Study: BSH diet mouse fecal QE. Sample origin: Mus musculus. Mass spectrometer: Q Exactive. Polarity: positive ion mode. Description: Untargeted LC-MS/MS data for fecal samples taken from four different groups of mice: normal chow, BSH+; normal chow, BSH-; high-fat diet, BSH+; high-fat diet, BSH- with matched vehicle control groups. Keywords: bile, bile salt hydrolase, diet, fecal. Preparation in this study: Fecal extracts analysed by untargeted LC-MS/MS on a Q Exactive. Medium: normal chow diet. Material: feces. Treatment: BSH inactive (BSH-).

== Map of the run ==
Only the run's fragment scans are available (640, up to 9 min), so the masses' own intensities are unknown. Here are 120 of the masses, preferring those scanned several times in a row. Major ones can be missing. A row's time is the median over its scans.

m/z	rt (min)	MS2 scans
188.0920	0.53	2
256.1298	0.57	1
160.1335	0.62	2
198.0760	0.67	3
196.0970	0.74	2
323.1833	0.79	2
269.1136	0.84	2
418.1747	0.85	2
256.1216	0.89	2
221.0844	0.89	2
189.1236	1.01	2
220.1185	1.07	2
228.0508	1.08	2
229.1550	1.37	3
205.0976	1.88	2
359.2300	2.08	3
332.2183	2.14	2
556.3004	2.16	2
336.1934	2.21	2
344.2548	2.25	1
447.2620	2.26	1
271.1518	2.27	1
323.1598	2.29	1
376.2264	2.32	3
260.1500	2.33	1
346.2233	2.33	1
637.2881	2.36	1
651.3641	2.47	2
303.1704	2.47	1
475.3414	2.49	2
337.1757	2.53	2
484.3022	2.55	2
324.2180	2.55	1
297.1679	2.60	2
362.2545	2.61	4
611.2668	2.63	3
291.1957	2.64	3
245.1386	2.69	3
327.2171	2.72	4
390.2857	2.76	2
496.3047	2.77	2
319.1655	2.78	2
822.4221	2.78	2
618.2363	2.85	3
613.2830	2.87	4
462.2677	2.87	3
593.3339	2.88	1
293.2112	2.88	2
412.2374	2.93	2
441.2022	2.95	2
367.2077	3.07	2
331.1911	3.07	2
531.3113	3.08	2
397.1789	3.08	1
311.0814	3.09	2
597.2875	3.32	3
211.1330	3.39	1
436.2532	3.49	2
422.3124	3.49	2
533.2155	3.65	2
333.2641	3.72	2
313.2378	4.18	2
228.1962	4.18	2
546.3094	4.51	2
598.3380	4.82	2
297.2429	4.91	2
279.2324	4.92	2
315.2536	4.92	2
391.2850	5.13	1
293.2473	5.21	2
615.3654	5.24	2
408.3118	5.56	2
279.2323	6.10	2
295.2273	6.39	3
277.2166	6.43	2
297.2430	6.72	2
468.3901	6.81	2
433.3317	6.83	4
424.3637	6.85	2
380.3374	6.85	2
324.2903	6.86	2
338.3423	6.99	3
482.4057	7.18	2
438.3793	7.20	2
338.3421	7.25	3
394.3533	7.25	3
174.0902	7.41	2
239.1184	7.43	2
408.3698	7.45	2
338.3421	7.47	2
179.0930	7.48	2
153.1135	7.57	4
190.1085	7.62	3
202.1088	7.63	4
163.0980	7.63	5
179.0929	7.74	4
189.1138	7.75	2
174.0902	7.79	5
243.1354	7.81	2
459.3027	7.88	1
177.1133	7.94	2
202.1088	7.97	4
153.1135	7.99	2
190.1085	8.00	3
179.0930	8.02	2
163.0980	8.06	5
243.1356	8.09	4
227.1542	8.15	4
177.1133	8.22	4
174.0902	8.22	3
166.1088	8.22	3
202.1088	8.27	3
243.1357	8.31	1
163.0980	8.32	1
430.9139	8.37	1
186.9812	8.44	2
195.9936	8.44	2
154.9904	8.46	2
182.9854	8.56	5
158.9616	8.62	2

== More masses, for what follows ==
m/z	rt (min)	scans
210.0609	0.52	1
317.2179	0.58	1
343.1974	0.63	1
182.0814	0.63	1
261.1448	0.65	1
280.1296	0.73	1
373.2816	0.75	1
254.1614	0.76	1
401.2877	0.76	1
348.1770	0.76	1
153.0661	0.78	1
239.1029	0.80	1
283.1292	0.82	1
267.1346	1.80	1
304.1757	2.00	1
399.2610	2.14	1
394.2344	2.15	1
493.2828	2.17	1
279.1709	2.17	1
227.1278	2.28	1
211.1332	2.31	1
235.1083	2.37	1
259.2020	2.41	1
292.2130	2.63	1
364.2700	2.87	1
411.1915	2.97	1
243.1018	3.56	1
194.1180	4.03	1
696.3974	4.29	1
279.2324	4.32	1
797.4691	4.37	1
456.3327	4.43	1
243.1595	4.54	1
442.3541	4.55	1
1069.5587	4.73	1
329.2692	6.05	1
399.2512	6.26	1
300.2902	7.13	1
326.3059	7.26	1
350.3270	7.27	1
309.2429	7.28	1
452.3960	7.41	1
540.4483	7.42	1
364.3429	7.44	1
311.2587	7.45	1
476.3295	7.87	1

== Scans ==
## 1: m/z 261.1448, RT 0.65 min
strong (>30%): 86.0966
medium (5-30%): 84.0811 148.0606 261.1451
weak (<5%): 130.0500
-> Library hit: Leu-Glu; C11H20N2O5; [M+H]+; CC(C)CC(N)C(=O)NC(CCC(=O)O)C(=O)O. Alternative with the same formula: Isoleucylglutamate (CCC(C)C(N)C(=O)NC(CCC(=O)O)C(=O)O). (Organic acids and derivatives > Carboxylic acids and derivatives).
Peaks: 261.1451 C11H21N2O5+ precursor; 148.0606 C5H10NO4+; 130.0500 C5H8NO3+; 86.0966 C5H12N+; 84.0811 C5H10N+

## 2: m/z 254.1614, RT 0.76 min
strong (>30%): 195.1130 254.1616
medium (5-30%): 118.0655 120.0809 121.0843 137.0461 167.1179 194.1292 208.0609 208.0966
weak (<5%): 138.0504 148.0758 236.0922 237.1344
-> Tentatively Verpacamide A, NC(N)=NCCCC1NC(=O)C2CCCN2C1=O or a related isomer (C11H19N5O2, [M+H]+). Estimated probability 0.51. Likely class: Carboxylic acids and derivatives.
Peaks: 254.1616 C11H20N5O2+ precursor; 237.1344 C11H17N4O2+ (NH3 lost); 208.0966 C9H12N4O2+•; 195.1130 C10H15N2O2+ (CH5N3 lost); 194.1292 C10H16N3O+ (CH4N2O lost); 167.1179 C9H15N2O+ (C2H5N3O lost); 148.0758 C9H10NO+; 137.0461 C5H5N4O+; 120.0809 C8H10N+; 118.0655 C8H8N+

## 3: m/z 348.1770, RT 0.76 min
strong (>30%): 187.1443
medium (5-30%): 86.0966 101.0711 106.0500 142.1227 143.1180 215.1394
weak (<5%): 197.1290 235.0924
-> Tentatively Ile-Thr-Asp, CCC(C)C(N)C(=O)NC(C(=O)NC(CC(=O)O)C(=O)O)C(C)O or a related isomer (C14H25N3O7, [M+H]+). Estimated probability 0.51. Likely class: Polypeptides.
Peaks: 235.0924 C8H15N2O6+; 215.1394 C10H19N2O3+; 197.1290 C10H17N2O2+; 187.1443 C9H19N2O2+; 143.1180 C7H15N2O+; 142.1227 C8H16NO+; 106.0500 C3H8NO3+; 101.0711 C4H9N2O+; 86.0966 C5H12N+

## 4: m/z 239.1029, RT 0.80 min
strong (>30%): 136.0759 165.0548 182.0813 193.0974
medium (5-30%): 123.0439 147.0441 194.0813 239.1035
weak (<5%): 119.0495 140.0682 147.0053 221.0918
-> [M+H]+, C11H14N2O4, NCC(O)=NC(Cc1ccc(O)cc1)C(=O)O, Gly-Tyr [level 2] Regioisomers cannot be ruled out by MS2. Compound class: Carboxylic acids and derivatives.
Peaks: 239.1035 C11H15N2O4+ precursor; 193.0974 C10H13N2O2+ (CH2O2 lost); 182.0813 C9H12NO3+ (C2H3NO lost); 165.0548 C9H9O3+ (*C(Cc1ccc(O)cc1)C(=O)O); 147.0441 C9H7O2+ (C2H8N2O2 lost); 136.0759 C8H10NO+ tyrosine immonium; 123.0439 C7H7O2+; 119.0495 C8H7O+

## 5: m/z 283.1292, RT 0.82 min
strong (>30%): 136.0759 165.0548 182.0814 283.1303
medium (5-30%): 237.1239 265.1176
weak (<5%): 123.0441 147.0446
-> Tentatively Thr-Tyr, CC(O)C(N)C(=O)NC(Cc1ccc(O)cc1)C(=O)O or a related isomer (C13H18N2O5, [M+H]+). Estimated probability 0.67. Likely class: Carboxylic acids and derivatives.
Peaks: 283.1303 C13H19N2O5+ precursor; 237.1239 C12H17N2O3+ (CH2O2 lost); 182.0814 C9H12NO3+; 165.0548 C9H9O3+; 147.0446 C9H7O2+; 136.0759 C8H10NO+; 123.0441 C7H7O2+

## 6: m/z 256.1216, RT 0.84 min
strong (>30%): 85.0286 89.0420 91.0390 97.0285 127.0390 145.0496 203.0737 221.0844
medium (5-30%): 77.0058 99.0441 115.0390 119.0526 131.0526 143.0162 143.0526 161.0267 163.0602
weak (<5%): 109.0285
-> [M+NH4]+ of C9H18O5S; best candidate, uncertain: IPTG, CC(C)SC1OC(CO)C(O)C(O)C1O. Estimated probability 0.59. Likely class: Organooxygen compounds.
Peaks: 221.0844 C9H17O4S+ (H2O + NH3 lost); 203.0737 C9H15O3S+ (2 H2O + NH3 lost); 163.0602 C6H11O5+; 161.0267 C6H9O3S+; 145.0496 C6H9O4+; 143.0526 C7H11OS+; 143.0162 C6H7O2S+; 131.0526 C6H11OS+; 127.0390 C6H7O3+; 119.0526 C5H11OS+; 115.0390 C5H7O3+; 109.0285 C6H5O2+; 99.0441 C5H7O2+; 97.0285 C5H5O2+; 91.0390 C3H7O3+; 89.0420 C4H9S+; 85.0286 C4H5O2+; 77.0058 C2H5OS+
Chance of each structure for C9H18O5S [M+NH4]+: IPTG, CC(C)SC1OC(CO)C(O)C(O)C1O 0.59; 2-(hydroxymethyl)-6-propylsulfanyloxane-3,4,5-triol, CCCSC1OC(CO)C(O)C(O)C1O 0.11; CC(C)SC1OC(C(O)CO)C(O)C1O 0.04; CCCSC1OC(C(O)CO)C(O)C1O 0.03; other 0.23

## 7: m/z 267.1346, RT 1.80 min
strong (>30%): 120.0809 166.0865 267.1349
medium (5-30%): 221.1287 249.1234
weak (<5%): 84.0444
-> [M+H]+ of C13H18N2O4; probably H-Thr-Phe-OH, CC(O)C(N)C(=O)NC(Cc1ccccc1)C(=O)O or a near isomer. Estimated probability 0.86. Likely class: Carboxylic acids and derivatives.
Peaks: 267.1349 C13H19N2O4+ precursor; 249.1234 C13H17N2O3+ (H2O lost); 221.1287 C12H17N2O2+ (CH2O2 lost); 166.0865 C9H12NO2+; 120.0809 C8H10N+; 84.0444 C4H6NO+

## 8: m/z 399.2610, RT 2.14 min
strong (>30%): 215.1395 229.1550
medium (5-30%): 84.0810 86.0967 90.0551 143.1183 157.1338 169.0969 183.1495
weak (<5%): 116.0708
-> Tentatively CCC(C)C(NC(=O)C1CCCN1C(=O)C(NC(=O)C(C)N)C(C)C)C(=O)O or a related isomer (C19H34N4O5, [M+H]+). Estimated probability 0.51.
Peaks: 229.1550 C11H21N2O3+; 215.1395 C10H19N2O3+; 183.1495 C10H19N2O+; 169.0969 C8H13N2O2+; 157.1338 C8H17N2O+; 143.1183 C7H15N2O+; 116.0708 C5H10NO2+; 90.0551 C3H8NO2+; 86.0967 C5H12N+; 84.0810 C5H10N+
Chance of each structure for C19H34N4O5 [M+H]+: CCC(C)C(NC(=O)C1CCCN1C(=O)C(NC(=O)C(C)N)C(C)C)C(=O)O 0.17; other 0.83

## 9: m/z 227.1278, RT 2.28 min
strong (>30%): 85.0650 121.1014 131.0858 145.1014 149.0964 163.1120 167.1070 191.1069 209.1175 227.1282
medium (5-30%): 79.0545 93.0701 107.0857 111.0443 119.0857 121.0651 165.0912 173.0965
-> Tentative: 12-hydroxyjasmonic acid (C12H18O4, [M+H]+), C1(CC(=O)O)CCC(=O)C1CC=CCCO, or a close isomer. Compound class: Fatty Acyls.
Peaks: 227.1282 C12H19O4+ precursor; 209.1175 C12H17O3+ (H2O lost); 191.1069 C12H15O2+ (2 H2O lost); 173.0965 C12H13O+ (3 H2O lost); 167.1070 C10H15O2+ (C2H4O2 lost); 165.0912 C10H13O2+ (C2H6O2 lost); 163.1120 C11H15O+ (CH2O2 + H2O lost); 149.0964 C10H13O+ (C2H6O3 lost); 145.1014 C11H13+; 131.0858 C10H11+; 121.1014 C9H13+; 121.0651 C8H9O+; 119.0857 C9H11+; 111.0443 C6H7O2+; 107.0857 C8H11+; 93.0701 C7H9+; 85.0650 C5H9O+; 79.0545 C6H7+

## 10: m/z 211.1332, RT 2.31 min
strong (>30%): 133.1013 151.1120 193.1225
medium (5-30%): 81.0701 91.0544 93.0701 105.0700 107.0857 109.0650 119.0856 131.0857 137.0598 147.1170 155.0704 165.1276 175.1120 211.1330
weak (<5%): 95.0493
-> Putatively Jasmonic acid (C12H18O3, [M+H]+): CCC=CCC1C(=O)CCC1CC(=O)O. Belongs to Lipids and lipid-like molecules > Fatty Acyls.
Peaks: 211.1330 C12H19O3+ precursor; 193.1225 C12H17O2+ (H2O lost); 175.1120 C12H15O+ (2 H2O lost); 165.1276 C11H17O+ (CH2O2 lost); 155.0704 C8H11O3+ (*CC1C(=O)CCC1CC(=O)O); 151.1120 C10H15O+ (*C1CCC(=O)C1CC=CCC); 147.1170 C11H15+ (CH2O2 + H2O lost); 137.0598 C8H9O2+ (C4H10O lost); 133.1013 C10H13+ (C2H6O3 lost); 131.0857 C10H11+; 119.0856 C9H11+ (C3H8O3 lost); 109.0650 C7H9O+; 107.0857 C8H11+; 105.0700 C8H9+; 95.0493 C6H7O+; 93.0701 C7H9+; 91.0544 C7H7+; 81.0701 C6H9+

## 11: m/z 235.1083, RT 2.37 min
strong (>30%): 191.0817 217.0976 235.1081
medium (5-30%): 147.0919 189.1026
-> [M+H]+ of C12H14N2O3; best candidate, uncertain: 4-(2-hydroxyethyl)-6,7-dimethyl-1H-quinoxaline-2,3-dione, Cc1cc2[nH]c(=O)c(=O)n(CCO)c2cc1C. Estimated probability 0.56.
Peaks: 235.1081 C12H15N2O3+ precursor; 217.0976 C12H13N2O2+ (H2O lost); 191.0817 C10H11N2O2+ (C2H4O lost); 189.1026 C11H13N2O+ (CH2O2 lost); 147.0919 C9H11N2+ (C3H4O3 lost)
Chance of each structure for C12H14N2O3 [M+H]+: 4-(2-hydroxyethyl)-6,7-dimethyl-1H-quinoxaline-2,3-dione, Cc1cc2[nH]c(=O)c(=O)n(CCO)c2cc1C 0.56; other 0.44

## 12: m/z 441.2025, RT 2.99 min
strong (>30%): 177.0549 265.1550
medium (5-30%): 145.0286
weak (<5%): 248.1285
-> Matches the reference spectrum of Diferuloyl putrescine. Formula C24H28N2O6, ion [M+H]+, structure C(=O)(C=Cc1ccc(O)c(OC)c1)NCCCCNC(=O)C=Cc1ccc(O)c(OC)c1. Compound class: Phenols.
Peaks: 265.1550 C14H21N2O3+ (*NCCCCNC(=O)C=Cc1ccc(O)c(OC)c1); 248.1285 C14H18NO3+ (*CCCCNC(=O)C=Cc1ccc(O)c(OC)c1); 177.0549 C10H9O3+ feruloyl acylium; 145.0286 C9H5O2+

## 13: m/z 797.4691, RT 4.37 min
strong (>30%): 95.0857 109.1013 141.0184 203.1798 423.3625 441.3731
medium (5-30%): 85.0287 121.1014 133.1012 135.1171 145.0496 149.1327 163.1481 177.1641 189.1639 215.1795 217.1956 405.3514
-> Tentatively Soyasaponin III, CC1(C)CC(O)C2(C)CCC3(C)C(=CCC4C5(C)CCC(OC6OC(C(=O)O)C(O)C(O)C6OC6OC(CO)C(O)C(O)C6O)C(C)(CO)C5CCC43C)C2C1 or a related isomer (C42H68O14, [M+H]+). Estimated probability 0.52.
Peaks: 441.3731 C30H49O2+; 423.3625 C30H47O+; 405.3514 C30H45+; 217.1956 C16H25+; 215.1795 C16H23+; 203.1798 C15H23+; 189.1639 C14H21+; 177.1641 C13H21+; 163.1481 C12H19+; 149.1327 C11H17+; 145.0496 C6H9O4+; 141.0184 C6H5O4+; 135.1171 C10H15+; 133.1012 C10H13+; 121.1014 C9H13+; 109.1013 C8H13+; 95.0857 C7H11+; 85.0287 C4H5O2+
Chance of each structure for C42H68O14 [M+H]+: Soyasaponin III, CC1(C)CC(O)C2(C)CCC3(C)C(=CCC4C5(C)CCC(OC6OC(C(=O)O)C(O)C(O)C6OC6OC(CO)C(O)C(O)C6O)C(C)(CO)C5CCC43C)C2C1 0.29; other 0.71

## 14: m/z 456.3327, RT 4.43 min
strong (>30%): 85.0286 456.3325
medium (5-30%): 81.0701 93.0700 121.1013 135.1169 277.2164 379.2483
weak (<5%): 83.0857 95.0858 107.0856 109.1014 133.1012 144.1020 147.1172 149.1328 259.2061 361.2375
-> Lipid: CAR 18:2;O2 (C25H45NO6, [M+H]+).
Peaks: 456.3325 C25H46NO6+ precursor; 379.2483 C22H35O5+; 361.2375 C22H33O4+; 277.2164 C18H29O2+; 149.1328 C11H17+; 147.1172 C11H15+; 144.1020 C7H14NO2+; 135.1169 C10H15+; 133.1012 C10H13+; 121.1013 C9H13+; 109.1014 C8H13+; 107.0856 C8H11+; 95.0858 C7H11+; 93.0700 C7H9+; 85.0286 C4H5O2+; 83.0857 C6H11+; 81.0701 C6H9+

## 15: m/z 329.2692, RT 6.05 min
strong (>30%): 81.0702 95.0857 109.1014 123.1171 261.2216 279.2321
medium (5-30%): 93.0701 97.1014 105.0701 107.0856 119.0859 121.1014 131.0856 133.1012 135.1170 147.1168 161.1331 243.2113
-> Tentatively the lipid FA 18:1;O2 methyl ester (C19H36O4, [M+H]+). Estimated probability 0.68.
Peaks: 279.2321 C18H31O2+; 261.2216 C18H29O+; 243.2113 C18H27+; 161.1331 C12H17+; 147.1168 C11H15+; 135.1170 C10H15+; 133.1012 C10H13+; 131.0856 C10H11+; 123.1171 C9H15+; 121.1014 C9H13+; 119.0859 C9H11+; 109.1014 C8H13+; 107.0856 C8H11+; 105.0701 C8H9+; 97.1014 C7H13+; 95.0857 C7H11+; 93.0701 C7H9+; 81.0702 C6H9+

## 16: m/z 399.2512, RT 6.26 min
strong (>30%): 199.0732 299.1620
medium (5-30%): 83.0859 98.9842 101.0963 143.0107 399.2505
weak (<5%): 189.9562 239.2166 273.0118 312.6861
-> Tri(butoxyethyl)phosphate, C18H39O7P, [M+H]+, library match (level 2). SMILES CCCCOCCOP(=O)(OCCOCCCC)OCCOCCCC. Compound class: Organic phosphoric acids and derivatives.
Peaks: 399.2505 C18H40O7P+ precursor; 299.1620 C12H28O6P+ (*OP(=O)(OCCOCCCC)OCCOCCCC); 199.0732 C6H16O5P+; 143.0107 C2H8O5P+; 101.0963 C6H13O+ (*CCOCCCC); 98.9842 H4O4P+; 83.0859 C6H11+

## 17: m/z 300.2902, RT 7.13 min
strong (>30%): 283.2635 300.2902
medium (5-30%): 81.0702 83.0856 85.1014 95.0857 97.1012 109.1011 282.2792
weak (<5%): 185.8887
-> [M+H]+ of C18H37NO2; probably Palmitoylethanolamide, CCCCCCCCCCCCCCCC(=O)NCCO or a near isomer. Estimated probability 0.76. Likely class: Organonitrogen compounds.
Peaks: 300.2902 C18H38NO2+ precursor; 283.2635 C18H35O2+ (NH3 lost); 282.2792 C18H36NO+ (H2O lost); 109.1011 C8H13+; 97.1012 C7H13+; 95.0857 C7H11+; 85.1014 C6H13+; 83.0856 C6H11+; 81.0702 C6H9+

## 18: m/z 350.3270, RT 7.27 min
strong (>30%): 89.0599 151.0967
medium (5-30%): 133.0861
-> Tentatively 2-[2-(2-tridecoxyethoxy)ethoxy]ethanol, CCCCCCCCCCCCCOCCOCCOCCO or a related isomer (C19H40O4, [M+NH4]+). Estimated probability 0.50. Likely class: Organooxygen compounds.
Peaks: 151.0967 C6H15O4+

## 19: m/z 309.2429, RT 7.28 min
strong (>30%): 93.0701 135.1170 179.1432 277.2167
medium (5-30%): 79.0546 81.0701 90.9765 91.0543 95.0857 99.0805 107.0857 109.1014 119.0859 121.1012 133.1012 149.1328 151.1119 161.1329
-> Likely the lipid FA 18:3;O methyl ester (C19H32O3, [M+H]+). Estimated probability 0.73.
Peaks: 277.2167 C18H29O2+ (CH4O lost); 179.1432 C12H19O+; 161.1329 C12H17+; 151.1119 C10H15O+; 149.1328 C11H17+; 135.1170 C10H15+; 133.1012 C10H13+; 121.1012 C9H13+; 119.0859 C9H11+; 109.1014 C8H13+; 107.0857 C8H11+; 99.0805 C6H11O+; 95.0857 C7H11+; 93.0701 C7H9+; 91.0543 C7H7+; 81.0701 C6H9+; 79.0546 C6H7+

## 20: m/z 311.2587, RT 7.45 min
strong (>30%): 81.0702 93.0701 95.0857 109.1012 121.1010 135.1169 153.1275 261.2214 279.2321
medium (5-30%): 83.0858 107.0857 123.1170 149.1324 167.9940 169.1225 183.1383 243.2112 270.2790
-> Likely the lipid FA 18:2;O methyl ester (C19H34O3, [M+H]+). Estimated probability 0.79.
Peaks: 279.2321 C18H31O2+ (CH4O lost); 261.2214 C18H29O+; 243.2112 C18H27+; 183.1383 C11H19O2+; 169.1225 C10H17O2+; 153.1275 C10H17O+; 149.1324 C11H17+; 135.1169 C10H15+; 123.1170 C9H15+; 121.1010 C9H13+; 109.1012 C8H13+; 107.0857 C8H11+; 95.0857 C7H11+; 93.0701 C7H9+; 83.0858 C6H11+; 81.0702 C6H9+

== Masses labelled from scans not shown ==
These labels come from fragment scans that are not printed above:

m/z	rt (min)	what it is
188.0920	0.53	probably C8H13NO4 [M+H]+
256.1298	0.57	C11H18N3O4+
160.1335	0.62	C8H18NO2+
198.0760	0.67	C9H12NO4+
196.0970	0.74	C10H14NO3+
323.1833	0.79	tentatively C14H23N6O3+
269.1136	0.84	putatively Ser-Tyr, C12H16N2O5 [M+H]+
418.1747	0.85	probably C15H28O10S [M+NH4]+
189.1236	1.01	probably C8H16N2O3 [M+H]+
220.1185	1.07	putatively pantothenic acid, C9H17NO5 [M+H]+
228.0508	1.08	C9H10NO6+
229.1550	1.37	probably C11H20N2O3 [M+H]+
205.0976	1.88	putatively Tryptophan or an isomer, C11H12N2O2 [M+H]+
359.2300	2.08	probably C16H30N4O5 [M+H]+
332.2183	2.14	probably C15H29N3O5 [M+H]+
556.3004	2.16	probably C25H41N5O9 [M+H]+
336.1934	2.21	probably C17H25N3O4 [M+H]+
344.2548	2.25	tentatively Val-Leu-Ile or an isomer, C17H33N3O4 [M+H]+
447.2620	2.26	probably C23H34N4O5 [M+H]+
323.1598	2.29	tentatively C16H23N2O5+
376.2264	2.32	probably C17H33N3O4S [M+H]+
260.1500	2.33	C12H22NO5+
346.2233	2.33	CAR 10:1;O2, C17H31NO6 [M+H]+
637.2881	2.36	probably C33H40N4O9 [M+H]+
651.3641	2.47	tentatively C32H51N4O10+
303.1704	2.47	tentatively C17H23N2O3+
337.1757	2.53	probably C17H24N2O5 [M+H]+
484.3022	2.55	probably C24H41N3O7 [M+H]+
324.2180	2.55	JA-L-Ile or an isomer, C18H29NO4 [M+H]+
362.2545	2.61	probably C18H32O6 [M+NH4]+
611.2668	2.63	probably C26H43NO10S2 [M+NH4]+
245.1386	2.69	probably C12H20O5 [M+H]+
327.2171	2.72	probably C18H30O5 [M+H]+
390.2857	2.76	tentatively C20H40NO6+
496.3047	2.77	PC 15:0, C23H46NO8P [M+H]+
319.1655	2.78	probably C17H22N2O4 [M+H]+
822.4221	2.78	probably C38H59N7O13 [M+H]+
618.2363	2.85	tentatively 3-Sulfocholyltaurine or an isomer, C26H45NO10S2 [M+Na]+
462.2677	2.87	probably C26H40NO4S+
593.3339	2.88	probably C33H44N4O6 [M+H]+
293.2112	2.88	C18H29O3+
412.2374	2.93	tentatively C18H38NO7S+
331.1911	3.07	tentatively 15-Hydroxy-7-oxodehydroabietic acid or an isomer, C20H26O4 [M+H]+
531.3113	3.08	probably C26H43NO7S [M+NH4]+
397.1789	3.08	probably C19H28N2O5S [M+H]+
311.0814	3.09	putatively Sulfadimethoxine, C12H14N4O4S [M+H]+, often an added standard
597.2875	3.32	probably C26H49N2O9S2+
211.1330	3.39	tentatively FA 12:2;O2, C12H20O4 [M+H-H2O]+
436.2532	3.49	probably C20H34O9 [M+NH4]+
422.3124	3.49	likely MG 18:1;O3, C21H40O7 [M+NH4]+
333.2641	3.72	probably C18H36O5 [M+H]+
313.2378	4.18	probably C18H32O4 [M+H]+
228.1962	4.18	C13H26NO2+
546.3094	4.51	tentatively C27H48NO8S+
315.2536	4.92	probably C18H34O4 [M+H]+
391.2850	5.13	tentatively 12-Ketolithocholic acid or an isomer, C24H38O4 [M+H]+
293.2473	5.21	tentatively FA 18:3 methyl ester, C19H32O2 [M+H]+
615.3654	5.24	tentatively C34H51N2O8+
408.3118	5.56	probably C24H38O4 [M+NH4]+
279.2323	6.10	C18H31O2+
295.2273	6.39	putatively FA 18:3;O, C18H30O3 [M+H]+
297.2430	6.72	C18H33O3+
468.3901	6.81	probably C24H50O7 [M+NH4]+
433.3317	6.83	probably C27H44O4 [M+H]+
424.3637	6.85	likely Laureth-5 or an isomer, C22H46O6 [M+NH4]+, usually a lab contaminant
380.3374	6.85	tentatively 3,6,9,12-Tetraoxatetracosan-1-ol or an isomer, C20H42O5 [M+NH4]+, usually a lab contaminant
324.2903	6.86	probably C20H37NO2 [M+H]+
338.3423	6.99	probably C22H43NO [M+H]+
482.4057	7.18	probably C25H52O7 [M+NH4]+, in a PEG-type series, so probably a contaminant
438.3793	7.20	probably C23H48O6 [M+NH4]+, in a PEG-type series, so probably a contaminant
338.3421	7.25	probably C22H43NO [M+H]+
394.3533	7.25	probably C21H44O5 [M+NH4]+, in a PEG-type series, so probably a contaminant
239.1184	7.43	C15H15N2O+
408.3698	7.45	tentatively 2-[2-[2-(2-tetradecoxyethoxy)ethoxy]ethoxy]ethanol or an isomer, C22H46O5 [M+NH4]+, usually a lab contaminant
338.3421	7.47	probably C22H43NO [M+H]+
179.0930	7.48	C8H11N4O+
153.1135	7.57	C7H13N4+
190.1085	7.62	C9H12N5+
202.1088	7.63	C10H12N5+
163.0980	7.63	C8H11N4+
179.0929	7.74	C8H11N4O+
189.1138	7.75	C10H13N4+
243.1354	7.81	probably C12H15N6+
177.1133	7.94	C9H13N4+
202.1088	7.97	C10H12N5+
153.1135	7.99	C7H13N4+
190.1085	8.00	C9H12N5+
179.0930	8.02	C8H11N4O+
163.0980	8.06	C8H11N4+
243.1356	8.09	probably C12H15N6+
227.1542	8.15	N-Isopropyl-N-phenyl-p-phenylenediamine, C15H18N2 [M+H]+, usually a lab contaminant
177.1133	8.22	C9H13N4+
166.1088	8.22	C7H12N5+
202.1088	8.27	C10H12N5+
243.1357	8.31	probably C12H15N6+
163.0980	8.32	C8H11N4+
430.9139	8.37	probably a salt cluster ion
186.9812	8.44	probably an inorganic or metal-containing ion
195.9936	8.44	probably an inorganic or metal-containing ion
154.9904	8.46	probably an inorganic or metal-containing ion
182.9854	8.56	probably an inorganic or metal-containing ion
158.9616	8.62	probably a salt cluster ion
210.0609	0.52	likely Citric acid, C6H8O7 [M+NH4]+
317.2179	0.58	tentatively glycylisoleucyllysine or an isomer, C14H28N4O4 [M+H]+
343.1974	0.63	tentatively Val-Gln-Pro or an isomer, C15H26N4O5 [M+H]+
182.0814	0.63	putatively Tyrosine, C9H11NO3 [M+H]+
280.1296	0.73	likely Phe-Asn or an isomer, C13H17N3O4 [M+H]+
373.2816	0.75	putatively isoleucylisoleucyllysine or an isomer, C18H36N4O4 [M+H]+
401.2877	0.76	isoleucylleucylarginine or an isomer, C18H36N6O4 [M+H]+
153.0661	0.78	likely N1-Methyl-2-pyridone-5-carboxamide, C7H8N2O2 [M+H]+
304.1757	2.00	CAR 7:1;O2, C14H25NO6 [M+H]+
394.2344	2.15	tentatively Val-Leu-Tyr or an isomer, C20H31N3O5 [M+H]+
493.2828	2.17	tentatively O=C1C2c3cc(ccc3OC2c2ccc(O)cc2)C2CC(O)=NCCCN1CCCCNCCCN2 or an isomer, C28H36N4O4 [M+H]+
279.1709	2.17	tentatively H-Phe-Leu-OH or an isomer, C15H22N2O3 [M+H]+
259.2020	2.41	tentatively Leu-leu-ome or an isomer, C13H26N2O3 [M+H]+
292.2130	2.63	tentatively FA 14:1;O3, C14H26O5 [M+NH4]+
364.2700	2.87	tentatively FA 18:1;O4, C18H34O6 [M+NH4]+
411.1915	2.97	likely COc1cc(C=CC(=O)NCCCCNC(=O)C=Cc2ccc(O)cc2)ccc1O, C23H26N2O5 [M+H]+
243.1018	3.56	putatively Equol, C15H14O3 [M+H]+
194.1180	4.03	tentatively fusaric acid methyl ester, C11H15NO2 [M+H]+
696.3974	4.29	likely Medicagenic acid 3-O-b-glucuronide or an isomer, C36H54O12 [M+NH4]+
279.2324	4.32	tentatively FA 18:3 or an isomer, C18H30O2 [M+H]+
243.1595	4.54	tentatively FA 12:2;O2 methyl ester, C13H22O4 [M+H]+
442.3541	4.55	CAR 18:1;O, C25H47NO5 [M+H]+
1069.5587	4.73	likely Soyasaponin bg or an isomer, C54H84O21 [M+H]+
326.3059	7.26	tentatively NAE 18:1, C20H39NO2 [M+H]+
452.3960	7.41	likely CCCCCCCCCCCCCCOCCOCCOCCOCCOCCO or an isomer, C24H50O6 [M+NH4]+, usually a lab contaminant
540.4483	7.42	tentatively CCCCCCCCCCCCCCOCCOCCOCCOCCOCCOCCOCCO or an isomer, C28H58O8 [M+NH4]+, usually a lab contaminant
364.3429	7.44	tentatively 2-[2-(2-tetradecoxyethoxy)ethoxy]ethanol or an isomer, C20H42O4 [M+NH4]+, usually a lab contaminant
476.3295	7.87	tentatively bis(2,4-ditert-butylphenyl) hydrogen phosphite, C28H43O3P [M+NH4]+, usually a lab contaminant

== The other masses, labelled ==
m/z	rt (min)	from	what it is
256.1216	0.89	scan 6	tentatively IPTG, C9H18O5S [M+NH4]+, usually a lab contaminant
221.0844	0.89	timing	probably [M+H-H2O]+ of the molecule that gives 256.1216 (tentatively IPTG), usually a lab contaminant
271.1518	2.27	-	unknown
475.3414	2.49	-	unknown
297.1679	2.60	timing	probably [M+Na]+ of the molecule that gives 292.2130 (tentatively FA 14:1;O3)
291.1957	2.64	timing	probably [M+H-2H2O]+ of the molecule that gives 327.2171 (C18H30O5)
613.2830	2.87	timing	probably [M+NH4]+ of the molecule that gives 618.2363 (tentatively 3-Sulfocholyltaurine or an isomer)
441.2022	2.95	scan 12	putatively Diferuloyl putrescine, C24H28N2O6 [M+H]+
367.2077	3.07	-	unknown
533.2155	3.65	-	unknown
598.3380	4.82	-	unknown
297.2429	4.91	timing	probably [M+H-H2O]+ of the molecule that gives 315.2536 (C18H34O4)
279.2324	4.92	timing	probably [M+H-2H2O]+ of the molecule that gives 315.2536 (C18H34O4)
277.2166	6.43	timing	probably [M+H-H2O]+ of the molecule that gives 295.2273 (putatively FA 18:3;O)
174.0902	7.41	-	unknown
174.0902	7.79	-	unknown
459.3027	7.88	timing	probably [M+H]+ of the molecule that gives 476.3295 (C28H43O3P), usually a lab contaminant
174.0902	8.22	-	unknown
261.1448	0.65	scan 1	putatively Leu-Glu or an isomer, C11H20N2O5 [M+H]+
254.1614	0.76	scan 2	tentatively Verpacamide A or an isomer, C11H19N5O2 [M+H]+
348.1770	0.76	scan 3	tentatively Ile-Thr-Asp or an isomer, C14H25N3O7 [M+H]+
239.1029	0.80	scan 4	putatively Gly-Tyr, C11H14N2O4 [M+H]+
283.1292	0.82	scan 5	tentatively Thr-Tyr or an isomer, C13H18N2O5 [M+H]+
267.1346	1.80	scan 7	likely H-Thr-Phe-OH or an isomer, C13H18N2O4 [M+H]+
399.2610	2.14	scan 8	tentatively CCC(C)C(NC(=O)C1CCCN1C(=O)C(NC(=O)C(C)N)C(C)C)C(=O)O or an isomer, C19H34N4O5 [M+H]+
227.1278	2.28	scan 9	tentatively 12-hydroxyjasmonic acid or an isomer, C12H18O4 [M+H]+
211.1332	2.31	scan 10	putatively Jasmonic acid, C12H18O3 [M+H]+
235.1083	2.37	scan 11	tentatively 4-(2-hydroxyethyl)-6,7-dimethyl-1H-quinoxaline-2,3-dione, C12H14N2O3 [M+H]+
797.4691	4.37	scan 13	tentatively Soyasaponin III or an isomer, C42H68O14 [M+H]+
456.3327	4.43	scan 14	CAR 18:2;O2, C25H45NO6 [M+H]+
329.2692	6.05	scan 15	tentatively FA 18:1;O2 methyl ester, C19H36O4 [M+H]+
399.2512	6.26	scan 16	putatively Tri(butoxyethyl)phosphate, C18H39O7P [M+H]+, usually a lab contaminant
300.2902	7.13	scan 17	likely Palmitoylethanolamide or an isomer, C18H37NO2 [M+H]+
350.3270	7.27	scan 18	tentatively 2-[2-(2-tridecoxyethoxy)ethoxy]ethanol or an isomer, C19H40O4 [M+NH4]+, usually a lab contaminant
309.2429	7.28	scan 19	likely FA 18:3;O methyl ester, C19H32O3 [M+H]+
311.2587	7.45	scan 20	likely FA 18:2;O methyl ester, C19H34O3 [M+H]+

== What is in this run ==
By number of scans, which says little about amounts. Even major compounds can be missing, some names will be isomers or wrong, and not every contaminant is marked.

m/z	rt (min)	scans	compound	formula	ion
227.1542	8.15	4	N-Isopropyl-N-phenyl-p-phenylenediamine, usually a lab contaminant	C15H18N2	[M+H]+
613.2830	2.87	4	tentatively 3-Sulfocholyltaurine or an isomer	C26H45NO10S2	probably [M+NH4]+
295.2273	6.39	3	putatively FA 18:3;O	C18H30O3	[M+H]+
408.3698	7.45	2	tentatively 2-[2-[2-(2-tetradecoxyethoxy)ethoxy]ethoxy]ethanol or an isomer, usually a lab contaminant	C22H46O5	[M+NH4]+
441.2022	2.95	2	putatively Diferuloyl putrescine	C24H28N2O6	[M+H]+
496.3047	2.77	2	PC 15:0	C23H46NO8P	[M+H]+
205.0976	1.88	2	putatively Tryptophan or an isomer	C11H12N2O2	[M+H]+
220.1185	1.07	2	putatively pantothenic acid	C9H17NO5	[M+H]+
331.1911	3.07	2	tentatively 15-Hydroxy-7-oxodehydroabietic acid or an isomer	C20H26O4	[M+H]+
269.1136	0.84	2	putatively Ser-Tyr	C12H16N2O5	[M+H]+
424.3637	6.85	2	likely Laureth-5 or an isomer, usually a lab contaminant	C22H46O6	[M+NH4]+
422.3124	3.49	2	likely MG 18:1;O3	C21H40O7	[M+NH4]+
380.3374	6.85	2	tentatively 3,6,9,12-Tetraoxatetracosan-1-ol or an isomer, usually a lab contaminant	C20H42O5	[M+NH4]+
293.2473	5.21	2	tentatively FA 18:3 methyl ester	C19H32O2	[M+H]+
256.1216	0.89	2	tentatively IPTG, usually a lab contaminant	C9H18O5S	[M+NH4]+
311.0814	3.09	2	putatively Sulfadimethoxine, often an added standard	C12H14N4O4S	[M+H]+
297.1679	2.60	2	tentatively FA 14:1;O3	C14H26O5	probably [M+Na]+
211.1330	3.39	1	tentatively FA 12:2;O2	C12H20O4	[M+H-H2O]+
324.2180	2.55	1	JA-L-Ile or an isomer	C18H29NO4	[M+H]+
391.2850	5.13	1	tentatively 12-Ketolithocholic acid or an isomer	C24H38O4	[M+H]+
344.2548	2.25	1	tentatively Val-Leu-Ile or an isomer	C17H33N3O4	[M+H]+
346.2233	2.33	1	CAR 10:1;O2	C17H31NO6	[M+H]+
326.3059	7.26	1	tentatively NAE 18:1	C20H39NO2	[M+H]+
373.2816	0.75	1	putatively isoleucylisoleucyllysine or an isomer	C18H36N4O4	[M+H]+
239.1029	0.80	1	putatively Gly-Tyr	C11H14N2O4	[M+H]+
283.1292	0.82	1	tentatively Thr-Tyr or an isomer	C13H18N2O5	[M+H]+
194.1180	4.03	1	tentatively fusaric acid methyl ester	C11H15NO2	[M+H]+
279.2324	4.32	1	tentatively FA 18:3 or an isomer	C18H30O2	[M+H]+
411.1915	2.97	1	likely COc1cc(C=CC(=O)NCCCCNC(=O)C=Cc2ccc(O)cc2)ccc1O	C23H26N2O5	[M+H]+
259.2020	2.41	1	tentatively Leu-leu-ome or an isomer	C13H26N2O3	[M+H]+
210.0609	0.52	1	likely Citric acid	C6H8O7	[M+NH4]+
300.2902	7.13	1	likely Palmitoylethanolamide or an isomer	C18H37NO2	[M+H]+
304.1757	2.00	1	CAR 7:1;O2	C14H25NO6	[M+H]+
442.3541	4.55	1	CAR 18:1;O	C25H47NO5	[M+H]+
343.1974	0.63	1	tentatively Val-Gln-Pro or an isomer	C15H26N4O5	[M+H]+
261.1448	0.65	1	putatively Leu-Glu or an isomer	C11H20N2O5	[M+H]+
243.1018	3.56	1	putatively Equol	C15H14O3	[M+H]+
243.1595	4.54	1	tentatively FA 12:2;O2 methyl ester	C13H22O4	[M+H]+
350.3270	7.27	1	tentatively 2-[2-(2-tridecoxyethoxy)ethoxy]ethanol or an isomer, usually a lab contaminant	C19H40O4	[M+NH4]+
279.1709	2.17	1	tentatively H-Phe-Leu-OH or an isomer	C15H22N2O3	[M+H]+
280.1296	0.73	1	likely Phe-Asn or an isomer	C13H17N3O4	[M+H]+
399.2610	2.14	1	tentatively CCC(C)C(NC(=O)C1CCCN1C(=O)C(NC(=O)C(C)N)C(C)C)C(=O)O or an isomer	C19H34N4O5	[M+H]+
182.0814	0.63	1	putatively Tyrosine	C9H11NO3	[M+H]+
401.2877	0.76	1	isoleucylleucylarginine or an isomer	C18H36N6O4	[M+H]+
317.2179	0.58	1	tentatively glycylisoleucyllysine or an isomer	C14H28N4O4	[M+H]+
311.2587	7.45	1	likely FA 18:2;O methyl ester	C19H34O3	[M+H]+
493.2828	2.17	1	tentatively O=C1C2c3cc(ccc3OC2c2ccc(O)cc2)C2CC(O)=NCCCN1CCCCNCCCN2 or an isomer	C28H36N4O4	[M+H]+
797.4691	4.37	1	tentatively Soyasaponin III or an isomer	C42H68O14	[M+H]+
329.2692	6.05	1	tentatively FA 18:1;O2 methyl ester	C19H36O4	[M+H]+
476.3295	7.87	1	tentatively bis(2,4-ditert-butylphenyl) hydrogen phosphite, usually a lab contaminant	C28H43O3P	[M+NH4]+
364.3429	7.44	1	tentatively 2-[2-(2-tetradecoxyethoxy)ethoxy]ethanol or an isomer, usually a lab contaminant	C20H42O4	[M+NH4]+
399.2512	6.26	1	putatively Tri(butoxyethyl)phosphate, usually a lab contaminant	C18H39O7P	[M+H]+
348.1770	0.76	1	tentatively Ile-Thr-Asp or an isomer	C14H25N3O7	[M+H]+
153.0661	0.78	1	likely N1-Methyl-2-pyridone-5-carboxamide	C7H8N2O2	[M+H]+
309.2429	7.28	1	likely FA 18:3;O methyl ester	C19H32O3	[M+H]+
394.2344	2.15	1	tentatively Val-Leu-Tyr or an isomer	C20H31N3O5	[M+H]+
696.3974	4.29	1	likely Medicagenic acid 3-O-b-glucuronide or an isomer	C36H54O12	[M+NH4]+
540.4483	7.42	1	tentatively CCCCCCCCCCCCCCOCCOCCOCCOCCOCCOCCOCCO or an isomer, usually a lab contaminant	C28H58O8	[M+NH4]+
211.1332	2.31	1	putatively Jasmonic acid	C12H18O3	[M+H]+
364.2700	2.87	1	tentatively FA 18:1;O4	C18H34O6	[M+NH4]+
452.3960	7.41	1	likely CCCCCCCCCCCCCCOCCOCCOCCOCCOCCO or an isomer, usually a lab contaminant	C24H50O6	[M+NH4]+
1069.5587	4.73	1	likely Soyasaponin bg or an isomer	C54H84O21	[M+H]+
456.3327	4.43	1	CAR 18:2;O2	C25H45NO6	[M+H]+
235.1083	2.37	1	tentatively 4-(2-hydroxyethyl)-6,7-dimethyl-1H-quinoxaline-2,3-dione	C12H14N2O3	[M+H]+
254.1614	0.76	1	tentatively Verpacamide A or an isomer	C11H19N5O2	[M+H]+
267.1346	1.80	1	likely H-Thr-Phe-OH or an isomer	C13H18N2O4	[M+H]+
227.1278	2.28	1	tentatively 12-hydroxyjasmonic acid or an isomer	C12H18O4	[M+H]+